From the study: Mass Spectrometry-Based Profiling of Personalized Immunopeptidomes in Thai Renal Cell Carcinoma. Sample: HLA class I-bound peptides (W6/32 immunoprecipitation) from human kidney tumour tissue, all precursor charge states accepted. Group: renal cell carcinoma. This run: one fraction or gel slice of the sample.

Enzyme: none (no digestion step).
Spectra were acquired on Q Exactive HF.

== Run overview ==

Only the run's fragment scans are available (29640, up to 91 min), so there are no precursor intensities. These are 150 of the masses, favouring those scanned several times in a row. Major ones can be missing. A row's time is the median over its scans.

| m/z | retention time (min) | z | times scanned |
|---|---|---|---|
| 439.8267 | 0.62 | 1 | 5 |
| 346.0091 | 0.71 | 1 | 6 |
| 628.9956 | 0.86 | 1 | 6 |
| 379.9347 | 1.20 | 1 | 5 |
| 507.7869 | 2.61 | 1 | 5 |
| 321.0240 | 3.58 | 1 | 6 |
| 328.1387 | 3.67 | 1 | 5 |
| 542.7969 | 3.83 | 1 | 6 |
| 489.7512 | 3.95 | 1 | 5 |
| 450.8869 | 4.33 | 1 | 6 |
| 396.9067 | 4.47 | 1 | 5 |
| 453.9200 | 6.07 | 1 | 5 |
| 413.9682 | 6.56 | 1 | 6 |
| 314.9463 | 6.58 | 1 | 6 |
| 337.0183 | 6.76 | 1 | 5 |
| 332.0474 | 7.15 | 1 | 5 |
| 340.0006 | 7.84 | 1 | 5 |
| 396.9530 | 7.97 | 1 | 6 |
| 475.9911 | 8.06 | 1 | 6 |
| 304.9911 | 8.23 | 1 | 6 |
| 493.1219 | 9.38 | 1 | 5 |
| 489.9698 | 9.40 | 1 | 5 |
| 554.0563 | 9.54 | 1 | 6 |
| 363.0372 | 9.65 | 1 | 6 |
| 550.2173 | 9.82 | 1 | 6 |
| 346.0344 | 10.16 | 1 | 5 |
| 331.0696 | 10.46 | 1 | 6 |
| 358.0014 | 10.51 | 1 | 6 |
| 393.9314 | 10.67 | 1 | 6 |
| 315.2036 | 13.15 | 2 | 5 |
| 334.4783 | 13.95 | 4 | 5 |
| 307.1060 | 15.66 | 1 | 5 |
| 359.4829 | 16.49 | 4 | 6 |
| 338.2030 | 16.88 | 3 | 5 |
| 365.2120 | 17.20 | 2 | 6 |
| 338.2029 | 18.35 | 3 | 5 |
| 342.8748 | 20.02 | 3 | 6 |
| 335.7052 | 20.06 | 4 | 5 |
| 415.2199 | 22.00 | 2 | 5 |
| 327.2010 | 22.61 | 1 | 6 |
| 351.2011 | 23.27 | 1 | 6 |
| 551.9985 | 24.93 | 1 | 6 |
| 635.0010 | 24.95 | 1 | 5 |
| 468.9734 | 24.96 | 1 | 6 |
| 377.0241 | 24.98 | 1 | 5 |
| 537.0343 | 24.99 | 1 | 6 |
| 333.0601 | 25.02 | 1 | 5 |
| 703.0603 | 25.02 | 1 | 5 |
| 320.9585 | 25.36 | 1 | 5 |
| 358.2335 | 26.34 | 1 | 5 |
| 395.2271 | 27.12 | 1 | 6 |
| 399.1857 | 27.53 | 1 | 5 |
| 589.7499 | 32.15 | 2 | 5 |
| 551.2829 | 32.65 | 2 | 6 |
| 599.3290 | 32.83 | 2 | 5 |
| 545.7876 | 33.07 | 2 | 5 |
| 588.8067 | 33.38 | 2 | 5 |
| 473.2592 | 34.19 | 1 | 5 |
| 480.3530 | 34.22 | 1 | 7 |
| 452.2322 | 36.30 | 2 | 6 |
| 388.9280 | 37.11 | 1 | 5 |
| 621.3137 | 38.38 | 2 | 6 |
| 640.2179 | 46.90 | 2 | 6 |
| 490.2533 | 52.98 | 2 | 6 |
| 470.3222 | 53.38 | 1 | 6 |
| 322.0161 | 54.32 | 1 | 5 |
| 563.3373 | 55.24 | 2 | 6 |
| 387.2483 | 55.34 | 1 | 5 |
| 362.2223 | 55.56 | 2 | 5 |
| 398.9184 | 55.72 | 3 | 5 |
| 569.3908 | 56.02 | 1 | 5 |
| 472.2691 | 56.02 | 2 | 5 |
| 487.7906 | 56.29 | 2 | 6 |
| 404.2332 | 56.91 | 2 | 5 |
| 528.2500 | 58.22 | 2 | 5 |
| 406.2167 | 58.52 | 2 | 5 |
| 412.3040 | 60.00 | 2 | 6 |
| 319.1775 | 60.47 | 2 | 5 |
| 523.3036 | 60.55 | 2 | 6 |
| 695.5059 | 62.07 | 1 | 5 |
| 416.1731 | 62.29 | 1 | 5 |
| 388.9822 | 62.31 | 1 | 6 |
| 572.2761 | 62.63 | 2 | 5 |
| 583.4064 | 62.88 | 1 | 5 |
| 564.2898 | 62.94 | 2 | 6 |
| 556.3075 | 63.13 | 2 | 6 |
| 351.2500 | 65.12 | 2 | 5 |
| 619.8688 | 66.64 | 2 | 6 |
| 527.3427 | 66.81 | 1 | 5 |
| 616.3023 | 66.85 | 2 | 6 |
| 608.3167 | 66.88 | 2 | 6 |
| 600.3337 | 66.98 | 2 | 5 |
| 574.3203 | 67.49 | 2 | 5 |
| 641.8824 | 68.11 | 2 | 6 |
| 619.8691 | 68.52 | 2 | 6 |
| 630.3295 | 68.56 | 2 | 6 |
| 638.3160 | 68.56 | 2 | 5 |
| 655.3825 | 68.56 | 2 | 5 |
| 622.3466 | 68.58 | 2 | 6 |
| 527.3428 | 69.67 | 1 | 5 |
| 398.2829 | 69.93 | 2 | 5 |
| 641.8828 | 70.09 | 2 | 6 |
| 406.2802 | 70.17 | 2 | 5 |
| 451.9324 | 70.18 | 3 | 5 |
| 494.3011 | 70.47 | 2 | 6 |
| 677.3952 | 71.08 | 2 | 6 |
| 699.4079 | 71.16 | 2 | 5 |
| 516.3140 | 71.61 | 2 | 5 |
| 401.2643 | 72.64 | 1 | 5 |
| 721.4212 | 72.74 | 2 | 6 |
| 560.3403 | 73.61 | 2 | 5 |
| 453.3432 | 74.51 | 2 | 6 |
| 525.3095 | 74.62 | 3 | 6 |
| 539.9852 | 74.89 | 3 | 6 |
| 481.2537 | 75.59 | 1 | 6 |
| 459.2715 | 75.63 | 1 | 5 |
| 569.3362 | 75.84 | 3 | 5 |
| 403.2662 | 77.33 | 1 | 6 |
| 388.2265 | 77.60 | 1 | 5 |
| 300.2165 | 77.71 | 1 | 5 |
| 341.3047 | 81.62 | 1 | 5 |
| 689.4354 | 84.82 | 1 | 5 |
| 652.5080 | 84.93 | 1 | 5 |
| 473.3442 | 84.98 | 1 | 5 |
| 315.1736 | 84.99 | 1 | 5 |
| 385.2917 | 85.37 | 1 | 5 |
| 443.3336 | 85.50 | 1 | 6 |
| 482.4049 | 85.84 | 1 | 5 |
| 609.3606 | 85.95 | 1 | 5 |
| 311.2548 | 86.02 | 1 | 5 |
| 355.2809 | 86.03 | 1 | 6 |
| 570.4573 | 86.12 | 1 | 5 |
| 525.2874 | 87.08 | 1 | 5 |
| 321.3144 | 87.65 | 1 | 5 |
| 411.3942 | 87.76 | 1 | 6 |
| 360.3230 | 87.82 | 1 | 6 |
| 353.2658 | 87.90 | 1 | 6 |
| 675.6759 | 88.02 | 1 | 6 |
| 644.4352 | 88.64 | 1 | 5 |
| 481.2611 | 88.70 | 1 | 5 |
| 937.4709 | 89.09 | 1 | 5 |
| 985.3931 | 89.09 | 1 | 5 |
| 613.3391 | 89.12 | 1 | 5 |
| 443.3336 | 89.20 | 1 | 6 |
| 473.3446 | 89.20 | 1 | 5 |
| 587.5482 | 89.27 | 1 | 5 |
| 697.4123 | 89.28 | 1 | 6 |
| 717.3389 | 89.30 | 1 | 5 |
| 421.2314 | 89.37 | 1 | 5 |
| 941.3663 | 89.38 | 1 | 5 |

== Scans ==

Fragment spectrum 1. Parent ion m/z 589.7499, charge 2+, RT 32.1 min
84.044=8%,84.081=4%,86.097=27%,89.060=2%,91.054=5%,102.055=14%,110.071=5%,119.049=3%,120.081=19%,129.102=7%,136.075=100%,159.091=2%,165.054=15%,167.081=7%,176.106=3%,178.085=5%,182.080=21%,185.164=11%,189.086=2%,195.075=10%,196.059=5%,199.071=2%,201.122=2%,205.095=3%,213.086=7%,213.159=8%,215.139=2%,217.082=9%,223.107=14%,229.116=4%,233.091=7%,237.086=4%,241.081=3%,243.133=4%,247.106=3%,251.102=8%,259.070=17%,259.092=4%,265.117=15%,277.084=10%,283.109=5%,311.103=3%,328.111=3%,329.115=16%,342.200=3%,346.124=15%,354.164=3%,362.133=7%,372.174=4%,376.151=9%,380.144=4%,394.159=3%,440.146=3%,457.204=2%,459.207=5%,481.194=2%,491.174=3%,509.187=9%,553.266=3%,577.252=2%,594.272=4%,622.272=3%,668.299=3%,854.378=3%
Proposed sequence: YSEEIVEM[Oxidation]Y [near certain, 99%]
From: Myosin-9 (MYH9, P35579)
What each peak is:
84.044=8% imm(E-18),84.081=4% unassigned,86.097=27% imm(L/I),89.060=2% unassigned,91.054=5% unassigned,102.055=14% imm(E),110.071=5% unassigned,119.049=3% unassigned,120.081=19% unassigned,129.102=7% unassigned,136.075=100% imm(Y),159.091=2% unassigned,165.054=15% unassigned,167.081=7% unassigned,176.106=3% unassigned,178.085=5% unassigned,182.080=21% y1,185.164=11% int IV-28,189.086=2% int SE-28,195.075=10% unassigned,196.059=5% unassigned,199.071=2% int SE-18,201.122=2% int VE-28,205.095=3% unassigned,213.086=7% unassigned,213.159=8% int IV,215.139=2% int EI-28,217.082=9% int SE,223.107=14% a2,229.116=4% int VE,233.091=7% b2-18,237.086=4% unassigned,241.081=3% int EE-18,243.133=4% int EI,247.106=3% unassigned,251.102=8% b2,259.070=17% unassigned,259.092=4% int EE,265.117=15% y2-64,277.084=10% int EM[Oxidation],283.109=5% unassigned,311.103=3% y2-18,328.111=3% int SEE-18,329.115=16% y2,342.200=3% int EIV,346.124=15% int SEE,354.164=3% int EEI-18,362.133=7% b3-18,372.174=4% int EEI,376.151=9% int VEM[Oxidation],380.144=4% b3,394.159=3% y3-64,440.146=3% y3-18,457.204=2% unassigned,459.207=5% int SEEI,481.194=2% a4,491.174=3% b4-18,509.187=9% b4,553.266=3% unassigned,577.252=2% unassigned,594.272=4% a5,622.272=3% b5,668.299=3% unassigned,854.378=3% unassigned

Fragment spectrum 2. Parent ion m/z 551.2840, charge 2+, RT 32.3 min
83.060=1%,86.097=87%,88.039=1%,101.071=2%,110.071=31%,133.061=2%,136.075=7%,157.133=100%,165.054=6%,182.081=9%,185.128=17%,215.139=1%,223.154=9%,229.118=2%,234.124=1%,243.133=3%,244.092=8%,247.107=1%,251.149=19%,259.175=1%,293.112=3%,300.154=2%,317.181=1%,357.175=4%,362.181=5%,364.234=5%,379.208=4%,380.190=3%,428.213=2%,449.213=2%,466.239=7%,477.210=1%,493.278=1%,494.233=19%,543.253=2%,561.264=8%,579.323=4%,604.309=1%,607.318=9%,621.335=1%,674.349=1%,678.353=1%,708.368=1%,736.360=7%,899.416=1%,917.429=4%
Proposed sequence: AIDQLHLEY [near certain, 99%]
From: Alpha-actinin-4 (ACTN4, O43707)
What each peak is:
83.060=1% unassigned,86.097=87% imm(L/I),88.039=1% imm(D),101.071=2% imm(Q),110.071=31% imm(H),133.061=2% unassigned,136.075=7% imm(Y),157.133=100% a2,165.054=6% unassigned,182.081=9% y1,185.128=17% b2,215.139=1% int LE-28,223.154=9% int LH-28,229.118=2% int ID,234.124=1% unassigned,243.133=3% int LE,244.092=8% int DQ,247.107=1% unassigned,251.149=19% int LH,259.175=1% unassigned,293.112=3% y2-18,300.154=2% b3,317.181=1% unassigned,357.175=4% int IDQ,362.181=5% int HLE-18,364.234=5% int LHL,379.208=4% int QLH,380.190=3% int HLE,428.213=2% b4,449.213=2% unassigned,466.239=7% unassigned,477.210=1% unassigned,493.278=1% int LHLE,494.233=19% int DQLH,543.253=2% y4-18,561.264=8% y4,579.323=4% unassigned,604.309=1% unassigned,607.318=9% unassigned,621.335=1% unassigned,674.349=1% y5,678.353=1% b6,708.368=1% unassigned,736.360=7% unassigned,899.416=1% y7-18,917.429=4% y7

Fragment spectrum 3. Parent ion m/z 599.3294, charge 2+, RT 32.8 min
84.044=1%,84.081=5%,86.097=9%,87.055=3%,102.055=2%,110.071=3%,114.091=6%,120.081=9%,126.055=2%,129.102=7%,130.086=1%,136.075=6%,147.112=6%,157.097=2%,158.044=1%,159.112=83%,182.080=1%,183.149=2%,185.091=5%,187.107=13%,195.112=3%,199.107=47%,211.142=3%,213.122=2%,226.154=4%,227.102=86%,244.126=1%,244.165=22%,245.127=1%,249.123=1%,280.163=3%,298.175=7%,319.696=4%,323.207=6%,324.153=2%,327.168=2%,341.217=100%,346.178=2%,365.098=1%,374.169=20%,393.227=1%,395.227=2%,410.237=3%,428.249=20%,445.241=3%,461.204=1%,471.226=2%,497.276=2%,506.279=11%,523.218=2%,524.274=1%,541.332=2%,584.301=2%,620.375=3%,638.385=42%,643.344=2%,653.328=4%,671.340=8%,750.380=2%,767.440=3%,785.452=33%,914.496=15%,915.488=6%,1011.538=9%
Proposed sequence: SVPEFPLSPPK [near certain, 99%]
From: Stathmin (STMN1, P16949)
What each peak is:
84.044=1% imm(E-18),84.081=5% imm(K-17),86.097=9% imm(L/I),87.055=3% unassigned,102.055=2% imm(E),110.071=3% unassigned,114.091=6% unassigned,120.081=9% imm(F),126.055=2% unassigned,129.102=7% y1-18,130.086=1% y1-17,136.075=6% unassigned,147.112=6% y1,157.097=2% int SP-28,158.044=1% unassigned,159.112=83% a2,182.080=1% unassigned,183.149=2% int PL-28,185.091=5% int SP,187.107=13% b2,195.112=3% int PP,199.107=47% int PE-28,211.142=3% int PL,213.122=2% unassigned,226.154=4% y2-18,227.102=86% int PE,244.126=1% unassigned,244.165=22% y2,245.127=1% int FP,249.123=1% unassigned,280.163=3% int PLS-18,298.175=7% int PLS,319.696=4% y6^2,323.207=6% y3-18,324.153=2% unassigned,327.168=2% unassigned,341.217=100% y3,346.178=2% unassigned,365.098=1% unassigned,374.169=20% int PEF,393.227=1% y7^2,395.227=2% int PLSP,410.237=3% y4-18,428.249=20% y4,445.241=3% int FPLS,461.204=1% unassigned,471.226=2% int PEFP,497.276=2% y9-18^2,506.279=11% y9^2,523.218=2% unassigned,524.274=1% unassigned,541.332=2% y5,584.301=2% int PEFPL,620.375=3% y6-18,638.385=42% y6,643.344=2% unassigned,653.328=4% unassigned,671.340=8% int PEFPLS,750.380=2% unassigned,767.440=3% y7-18,785.452=33% y7,914.496=15% y8,915.488=6% unassigned,1011.538=9% y9

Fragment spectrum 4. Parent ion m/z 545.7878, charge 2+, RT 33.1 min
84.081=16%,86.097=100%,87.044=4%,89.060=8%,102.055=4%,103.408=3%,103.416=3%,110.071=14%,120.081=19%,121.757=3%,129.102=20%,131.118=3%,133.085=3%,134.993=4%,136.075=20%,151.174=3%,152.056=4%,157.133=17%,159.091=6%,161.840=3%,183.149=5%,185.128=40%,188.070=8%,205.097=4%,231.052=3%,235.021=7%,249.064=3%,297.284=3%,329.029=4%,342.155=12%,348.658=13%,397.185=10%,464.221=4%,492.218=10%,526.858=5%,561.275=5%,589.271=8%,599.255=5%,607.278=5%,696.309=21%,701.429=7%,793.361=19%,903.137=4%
Proposed sequence: LALPPGAEHW [near certain, 99%]
From: Actin nucleation-promoting factor WAS (WAS, P42768)
What each peak is:
84.081=16% unassigned,86.097=100% imm(L/I),87.044=4% unassigned,89.060=8% unassigned,102.055=4% imm(E),103.408=3% unassigned,103.416=3% unassigned,110.071=14% imm(H),120.081=19% unassigned,121.757=3% unassigned,129.102=20% unassigned,131.118=3% unassigned,133.085=3% unassigned,134.993=4% unassigned,136.075=20% unassigned,151.174=3% unassigned,152.056=4% unassigned,157.133=17% a2,159.091=6% imm(W),161.840=3% unassigned,183.149=5% unassigned,185.128=40% b2,188.070=8% unassigned,205.097=4% y1,231.052=3% unassigned,235.021=7% unassigned,249.064=3% unassigned,297.284=3% unassigned,329.029=4% unassigned,342.155=12% y2,348.658=13% y6^2,397.185=10% y7^2,464.221=4% unassigned,492.218=10% int PGAEH,526.858=5% unassigned,561.275=5% unassigned,589.271=8% int PPGAEH,599.255=5% y5,607.278=5% unassigned,696.309=21% y6,701.429=7% unassigned,793.361=19% y7,903.137=4% unassigned

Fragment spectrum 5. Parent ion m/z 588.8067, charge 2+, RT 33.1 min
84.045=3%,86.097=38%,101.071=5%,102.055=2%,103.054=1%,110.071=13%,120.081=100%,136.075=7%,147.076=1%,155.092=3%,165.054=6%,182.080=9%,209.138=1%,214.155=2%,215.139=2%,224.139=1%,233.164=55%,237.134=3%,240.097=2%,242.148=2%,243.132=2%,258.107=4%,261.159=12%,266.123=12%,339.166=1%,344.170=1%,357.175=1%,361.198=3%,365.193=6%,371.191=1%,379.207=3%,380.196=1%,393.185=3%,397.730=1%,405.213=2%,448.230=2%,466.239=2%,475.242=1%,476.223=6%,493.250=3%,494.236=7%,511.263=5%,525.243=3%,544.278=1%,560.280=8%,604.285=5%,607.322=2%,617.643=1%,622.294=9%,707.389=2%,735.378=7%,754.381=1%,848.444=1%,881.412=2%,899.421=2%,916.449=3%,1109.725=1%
Proposed sequence: FLEQVHQLY [very likely, 90%]
From: Signal transducer and activator of transcription 1-alpha/beta (STAT1, P42224)
What each peak is:
84.045=3% imm(E-18),86.097=38% imm(L/I),101.071=5% imm(Q),102.055=2% imm(E),103.054=1% unassigned,110.071=13% imm(H),120.081=100% imm(F),136.075=7% imm(Y),147.076=1% unassigned,155.092=3% unassigned,165.054=6% unassigned,182.080=9% y1,209.138=1% int VH-28,214.155=2% int QL-28,215.139=2% int LE-28,224.139=1% unassigned,233.164=55% a2,237.134=3% int VH,240.097=2% int EQ-18,242.148=2% int QL,243.132=2% int LE,258.107=4% int EQ,261.159=12% b2,266.123=12% int HQ,339.166=1% int EQV-18,344.170=1% unassigned,357.175=1% int EQV,361.198=3% unassigned,365.193=6% int QVH,371.191=1% int LEQ,379.207=3% int HQL,380.196=1% unassigned,393.185=3% unassigned,397.730=1% unassigned,405.213=2% y3-18,448.230=2% unassigned,466.239=2% unassigned,475.242=1% unassigned,476.223=6% unassigned,493.250=3% int QVHQ,494.236=7% int EQVH,511.263=5% unassigned,525.243=3% unassigned,544.278=1% unassigned,560.280=8% y4,604.285=5% unassigned,607.322=2% unassigned,617.643=1% unassigned,622.294=9% unassigned,707.389=2% unassigned,735.378=7% unassigned,754.381=1% b6,848.444=1% unassigned,881.412=2% unassigned,899.421=2% y7-17,916.449=3% y7,1109.725=1% unassigned

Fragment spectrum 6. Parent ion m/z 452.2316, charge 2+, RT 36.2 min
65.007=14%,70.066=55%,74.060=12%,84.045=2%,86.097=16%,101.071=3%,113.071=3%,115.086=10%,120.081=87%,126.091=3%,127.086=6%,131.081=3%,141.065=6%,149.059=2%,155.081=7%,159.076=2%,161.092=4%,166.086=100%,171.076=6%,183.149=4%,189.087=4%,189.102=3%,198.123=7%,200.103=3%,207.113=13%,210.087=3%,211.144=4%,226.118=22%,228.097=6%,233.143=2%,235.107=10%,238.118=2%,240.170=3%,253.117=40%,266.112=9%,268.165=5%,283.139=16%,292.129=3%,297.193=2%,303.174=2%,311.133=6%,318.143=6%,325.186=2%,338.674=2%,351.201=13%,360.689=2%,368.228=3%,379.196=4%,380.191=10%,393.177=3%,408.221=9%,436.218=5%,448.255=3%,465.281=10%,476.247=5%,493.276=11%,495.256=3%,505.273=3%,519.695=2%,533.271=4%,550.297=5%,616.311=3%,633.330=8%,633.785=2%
Proposed sequence: PQGPLGTSF [near certain, 99%]
From: Thioredoxin-interacting protein (TXNIP, Q9H3M7)
What each peak is:
65.007=14% unassigned,70.066=55% imm(P),74.060=12% imm(T),84.045=2% imm(Q-17),86.097=16% imm(L/I),101.071=3% imm(Q),113.071=3% unassigned,115.086=10% unassigned,120.081=87% imm(F),126.091=3% unassigned,127.086=6% int GP-28,131.081=3% int GT-28,141.065=6% int GT-18,149.059=2% unassigned,155.081=7% int GP,159.076=2% int GT,161.092=4% int TS-28,166.086=100% y1,171.076=6% int TS-18,183.149=4% int PL-28,189.087=4% int TS,189.102=3% unassigned,198.123=7% a2,200.103=3% unassigned,207.113=13% unassigned,210.087=3% unassigned,211.144=4% int PL,226.118=22% b2,228.097=6% unassigned,233.143=2% unassigned,235.107=10% y2-18,238.118=2% unassigned,240.170=3% unassigned,253.117=40% y2,266.112=9% b3-17,268.165=5% int GPL,283.139=16% b3,292.129=3% unassigned,297.193=2% unassigned,303.174=2% unassigned,311.133=6% unassigned,318.143=6% unassigned,325.186=2% int GPLG,338.674=2% unassigned,351.201=13% unassigned,360.689=2% unassigned,368.228=3% unassigned,379.196=4% unassigned,380.191=10% b4,393.177=3% y4-18,408.221=9% unassigned,436.218=5% unassigned,448.255=3% unassigned,465.281=10% a5,476.247=5% b5-17,493.276=11% b5,495.256=3% unassigned,505.273=3% unassigned,519.695=2% unassigned,533.271=4% b6-17,550.297=5% b6,616.311=3% unassigned,633.330=8% b7-18,633.785=2% unassigned

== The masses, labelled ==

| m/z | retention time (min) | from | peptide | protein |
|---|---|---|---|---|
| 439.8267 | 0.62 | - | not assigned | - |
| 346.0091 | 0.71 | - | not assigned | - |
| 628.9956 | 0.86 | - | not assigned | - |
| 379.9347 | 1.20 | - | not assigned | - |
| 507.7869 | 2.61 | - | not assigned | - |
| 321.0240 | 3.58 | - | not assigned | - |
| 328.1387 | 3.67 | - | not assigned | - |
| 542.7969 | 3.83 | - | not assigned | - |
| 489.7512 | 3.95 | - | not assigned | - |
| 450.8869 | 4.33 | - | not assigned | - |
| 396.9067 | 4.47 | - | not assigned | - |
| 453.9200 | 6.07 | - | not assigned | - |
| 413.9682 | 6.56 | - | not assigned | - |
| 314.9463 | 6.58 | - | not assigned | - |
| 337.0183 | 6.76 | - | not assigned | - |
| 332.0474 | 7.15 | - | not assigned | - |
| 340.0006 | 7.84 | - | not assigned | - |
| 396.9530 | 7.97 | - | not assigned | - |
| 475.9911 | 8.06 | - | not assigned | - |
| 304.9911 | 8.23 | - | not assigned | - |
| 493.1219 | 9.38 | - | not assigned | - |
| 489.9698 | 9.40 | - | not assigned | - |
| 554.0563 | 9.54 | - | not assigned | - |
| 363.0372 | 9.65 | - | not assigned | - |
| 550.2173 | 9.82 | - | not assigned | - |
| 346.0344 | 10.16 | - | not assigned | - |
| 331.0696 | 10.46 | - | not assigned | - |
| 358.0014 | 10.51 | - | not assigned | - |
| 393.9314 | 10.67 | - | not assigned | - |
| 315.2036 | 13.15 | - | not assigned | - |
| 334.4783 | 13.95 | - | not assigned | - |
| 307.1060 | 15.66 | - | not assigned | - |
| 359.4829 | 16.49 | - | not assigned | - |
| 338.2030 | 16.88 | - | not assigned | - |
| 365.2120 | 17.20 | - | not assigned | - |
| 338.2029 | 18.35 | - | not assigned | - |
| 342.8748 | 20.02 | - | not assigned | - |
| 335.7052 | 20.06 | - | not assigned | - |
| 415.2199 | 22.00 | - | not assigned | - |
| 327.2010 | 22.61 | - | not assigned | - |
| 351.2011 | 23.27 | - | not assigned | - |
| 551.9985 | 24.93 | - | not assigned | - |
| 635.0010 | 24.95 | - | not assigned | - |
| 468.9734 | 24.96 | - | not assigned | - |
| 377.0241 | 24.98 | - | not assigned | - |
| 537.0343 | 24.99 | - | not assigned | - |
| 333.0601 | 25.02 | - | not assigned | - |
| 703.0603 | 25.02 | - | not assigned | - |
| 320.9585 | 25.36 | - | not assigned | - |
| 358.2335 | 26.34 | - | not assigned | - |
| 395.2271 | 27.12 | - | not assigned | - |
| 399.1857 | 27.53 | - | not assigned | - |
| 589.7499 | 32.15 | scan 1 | YSEEIVEM[Oxidation]Y | MYH9 |
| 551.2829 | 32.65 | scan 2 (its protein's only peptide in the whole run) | AIDQLHLEY | ACTN4 (rests on one peptide) |
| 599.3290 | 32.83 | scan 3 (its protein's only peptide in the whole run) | SVPEFPLSPPK | STMN1 (rests on one peptide) |
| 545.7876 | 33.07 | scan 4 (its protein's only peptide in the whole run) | LALPPGAEHW | WAS (rests on one peptide) |
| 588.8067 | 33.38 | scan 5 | FLEQVHQLY | STAT1 |
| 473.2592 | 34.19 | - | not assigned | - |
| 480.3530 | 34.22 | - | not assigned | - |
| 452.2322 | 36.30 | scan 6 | PQGPLGTSF | TXNIP |
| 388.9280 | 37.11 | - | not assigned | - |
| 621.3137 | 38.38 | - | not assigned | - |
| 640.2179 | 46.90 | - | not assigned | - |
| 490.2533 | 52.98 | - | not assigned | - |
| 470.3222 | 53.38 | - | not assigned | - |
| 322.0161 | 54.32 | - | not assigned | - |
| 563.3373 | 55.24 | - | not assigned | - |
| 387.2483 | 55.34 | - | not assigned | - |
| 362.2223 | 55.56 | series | likely a PEG-type polymer or detergent, one of a series 44.026 Da apart in neutral mass | - |
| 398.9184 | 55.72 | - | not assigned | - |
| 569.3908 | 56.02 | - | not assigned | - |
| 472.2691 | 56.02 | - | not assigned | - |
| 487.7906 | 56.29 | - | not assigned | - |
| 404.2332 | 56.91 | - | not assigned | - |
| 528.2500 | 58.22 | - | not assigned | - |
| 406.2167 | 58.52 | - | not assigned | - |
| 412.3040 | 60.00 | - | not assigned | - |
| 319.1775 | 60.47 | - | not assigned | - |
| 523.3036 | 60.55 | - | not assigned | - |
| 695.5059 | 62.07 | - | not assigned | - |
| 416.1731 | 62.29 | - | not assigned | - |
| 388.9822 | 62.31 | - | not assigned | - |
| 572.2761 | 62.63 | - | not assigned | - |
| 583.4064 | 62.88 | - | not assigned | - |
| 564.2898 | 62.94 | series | likely a PEG-type polymer or detergent, one of a series 44.026 Da apart in neutral mass | - |
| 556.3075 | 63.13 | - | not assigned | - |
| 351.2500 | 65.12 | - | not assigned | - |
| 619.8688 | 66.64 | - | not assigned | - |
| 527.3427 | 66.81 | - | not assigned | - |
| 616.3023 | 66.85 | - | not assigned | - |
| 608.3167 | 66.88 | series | likely a PEG-type polymer or detergent, one of a series 44.026 Da apart in neutral mass | - |
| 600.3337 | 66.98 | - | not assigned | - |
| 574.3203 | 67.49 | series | likely a PEG-type polymer or detergent, one of a series 44.026 Da apart in neutral mass | - |
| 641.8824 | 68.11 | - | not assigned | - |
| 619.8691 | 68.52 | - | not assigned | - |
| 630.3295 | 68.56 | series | likely a PEG-type polymer or detergent, one of a series 44.026 Da apart in neutral mass | - |
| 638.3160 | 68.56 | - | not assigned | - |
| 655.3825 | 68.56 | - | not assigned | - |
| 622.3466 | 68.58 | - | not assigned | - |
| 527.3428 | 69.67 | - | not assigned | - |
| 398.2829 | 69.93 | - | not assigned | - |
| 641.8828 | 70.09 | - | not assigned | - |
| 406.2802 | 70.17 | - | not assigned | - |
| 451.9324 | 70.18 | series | likely a PEG-type polymer or detergent, one of a series 44.026 Da apart in neutral mass | - |
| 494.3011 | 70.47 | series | likely a PEG-type polymer or detergent, one of a series 44.026 Da apart in neutral mass | - |
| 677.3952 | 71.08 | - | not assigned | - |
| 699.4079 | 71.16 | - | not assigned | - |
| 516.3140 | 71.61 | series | likely a PEG-type polymer or detergent, one of a series 44.026 Da apart in neutral mass | - |
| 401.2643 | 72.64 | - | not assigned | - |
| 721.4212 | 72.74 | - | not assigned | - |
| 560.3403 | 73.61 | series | likely a PEG-type polymer or detergent, one of a series 44.026 Da apart in neutral mass | - |
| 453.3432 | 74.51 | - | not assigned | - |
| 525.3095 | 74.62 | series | likely a PEG-type polymer or detergent, one of a series 44.026 Da apart in neutral mass | - |
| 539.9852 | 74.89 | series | likely a PEG-type polymer or detergent, one of a series 44.026 Da apart in neutral mass | - |
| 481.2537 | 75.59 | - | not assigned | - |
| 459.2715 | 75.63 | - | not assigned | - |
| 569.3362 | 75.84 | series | likely a PEG-type polymer or detergent, one of a series 44.026 Da apart in neutral mass | - |
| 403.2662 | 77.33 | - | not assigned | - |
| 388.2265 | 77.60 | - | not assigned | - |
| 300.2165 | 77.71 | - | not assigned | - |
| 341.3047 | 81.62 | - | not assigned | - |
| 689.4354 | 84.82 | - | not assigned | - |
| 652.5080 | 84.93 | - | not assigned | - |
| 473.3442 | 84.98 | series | likely a PEG-type polymer or detergent, one of a series 44.026 Da apart in neutral mass | - |
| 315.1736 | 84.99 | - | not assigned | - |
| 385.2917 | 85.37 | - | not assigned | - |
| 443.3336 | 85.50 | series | likely a PEG-type polymer or detergent, one of a series 44.026 Da apart in neutral mass | - |
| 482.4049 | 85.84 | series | likely a PEG-type polymer or detergent, one of a series 44.026 Da apart in neutral mass | - |
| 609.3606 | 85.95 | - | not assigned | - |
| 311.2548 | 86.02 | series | likely a PEG-type polymer or detergent, one of a series 44.026 Da apart in neutral mass | - |
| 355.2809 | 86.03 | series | likely a PEG-type polymer or detergent, one of a series 44.026 Da apart in neutral mass | - |
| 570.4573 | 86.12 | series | likely a PEG-type polymer or detergent, one of a series 44.026 Da apart in neutral mass | - |
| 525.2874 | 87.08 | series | likely a PEG-type polymer or detergent, one of a series 44.026 Da apart in neutral mass | - |
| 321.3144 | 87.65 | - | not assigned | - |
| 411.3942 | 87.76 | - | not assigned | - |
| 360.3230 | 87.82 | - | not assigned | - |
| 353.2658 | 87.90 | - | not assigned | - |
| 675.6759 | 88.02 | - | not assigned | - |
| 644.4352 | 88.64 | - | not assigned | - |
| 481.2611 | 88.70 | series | likely a PEG-type polymer or detergent, one of a series 44.026 Da apart in neutral mass | - |
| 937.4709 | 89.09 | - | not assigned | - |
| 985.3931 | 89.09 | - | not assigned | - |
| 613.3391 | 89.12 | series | likely a PEG-type polymer or detergent, one of a series 44.026 Da apart in neutral mass | - |
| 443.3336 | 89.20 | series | likely a PEG-type polymer or detergent, one of a series 44.026 Da apart in neutral mass | - |
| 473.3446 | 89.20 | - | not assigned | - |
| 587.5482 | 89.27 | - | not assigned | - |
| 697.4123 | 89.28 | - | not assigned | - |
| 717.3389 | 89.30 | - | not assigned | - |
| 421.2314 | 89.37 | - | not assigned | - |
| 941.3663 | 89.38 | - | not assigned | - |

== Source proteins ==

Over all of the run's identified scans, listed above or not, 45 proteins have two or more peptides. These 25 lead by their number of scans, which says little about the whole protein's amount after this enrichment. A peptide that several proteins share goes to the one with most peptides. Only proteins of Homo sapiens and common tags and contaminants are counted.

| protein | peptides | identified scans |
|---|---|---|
| Nesprin-2 (SYNE2, Q8WXH0) (or a close relative) | 2 | 10 |
| Perilipin-2 (PLIN2, Q99541) | 3 | 8 |
| Thioredoxin-interacting protein (TXNIP, Q9H3M7) | 2 | 7 |
| Catenin alpha-1 (CTNNA1, P35221) | 4 | 6 |
| Signal transducer and activator of transcription 3 (STAT3, P40763) | 3 | 6 |
| Integrin alpha-V (ITGAV, P06756) | 2 | 6 |
| Filamin-A (FLNA, P21333) | 2 | 5 |
| Transducin beta-like protein 3 (TBL3, Q12788) | 3 | 4 |
| Exostosin-2 (EXT2, Q93063) | 3 | 4 |
| Myosin-9 (MYH9, P35579) | 2 | 4 |
| Histone-binding protein RBBP4 (RBBP4, Q09028) (or a close relative) | 3 | 3 |
| Transformation/transcription domain-associated protein (TRRAP, Q9Y4A5) | 3 | 3 |
| Albumin (ALB, P02769, Bos taurus), a common contaminant | 3 | 3 |
| Actin, cytoplasmic 2 (ACTG1, P63261) (or a close relative) | 2 | 3 |
| E3 ubiquitin-protein ligase RNF213 (RNF213, Q63HN8) | 2 | 3 |
| Histone H4 (H4C1, P62805) | 2 | 3 |
| Eukaryotic initiation factor 4A-I (EIF4A1, P60842) | 2 | 3 |
| Ras-related GTP-binding protein A (RRAGA, Q7L523) (or a close relative) | 2 | 3 |
| Transgelin (TAGLN, Q01995) | 2 | 3 |
| Heat shock cognate 71 kDa protein (HSPA8, P11142) | 2 | 3 |
| E3 ubiquitin-protein ligase HECTD1 (HECTD1, Q9ULT8) | 2 | 3 |
| Nuclear protein 1 (NUPR1, O60356) | 2 | 3 |
| Peptidyl-prolyl cis-trans isomerase FKBP9 (FKBP9, O95302) | 2 | 2 |
| Large ribosomal subunit protein uL3 (RPL3, P39023) | 2 | 2 |
| Neuroblast differentiation-associated protein AHNAK (AHNAK, Q09666) | 2 | 2 |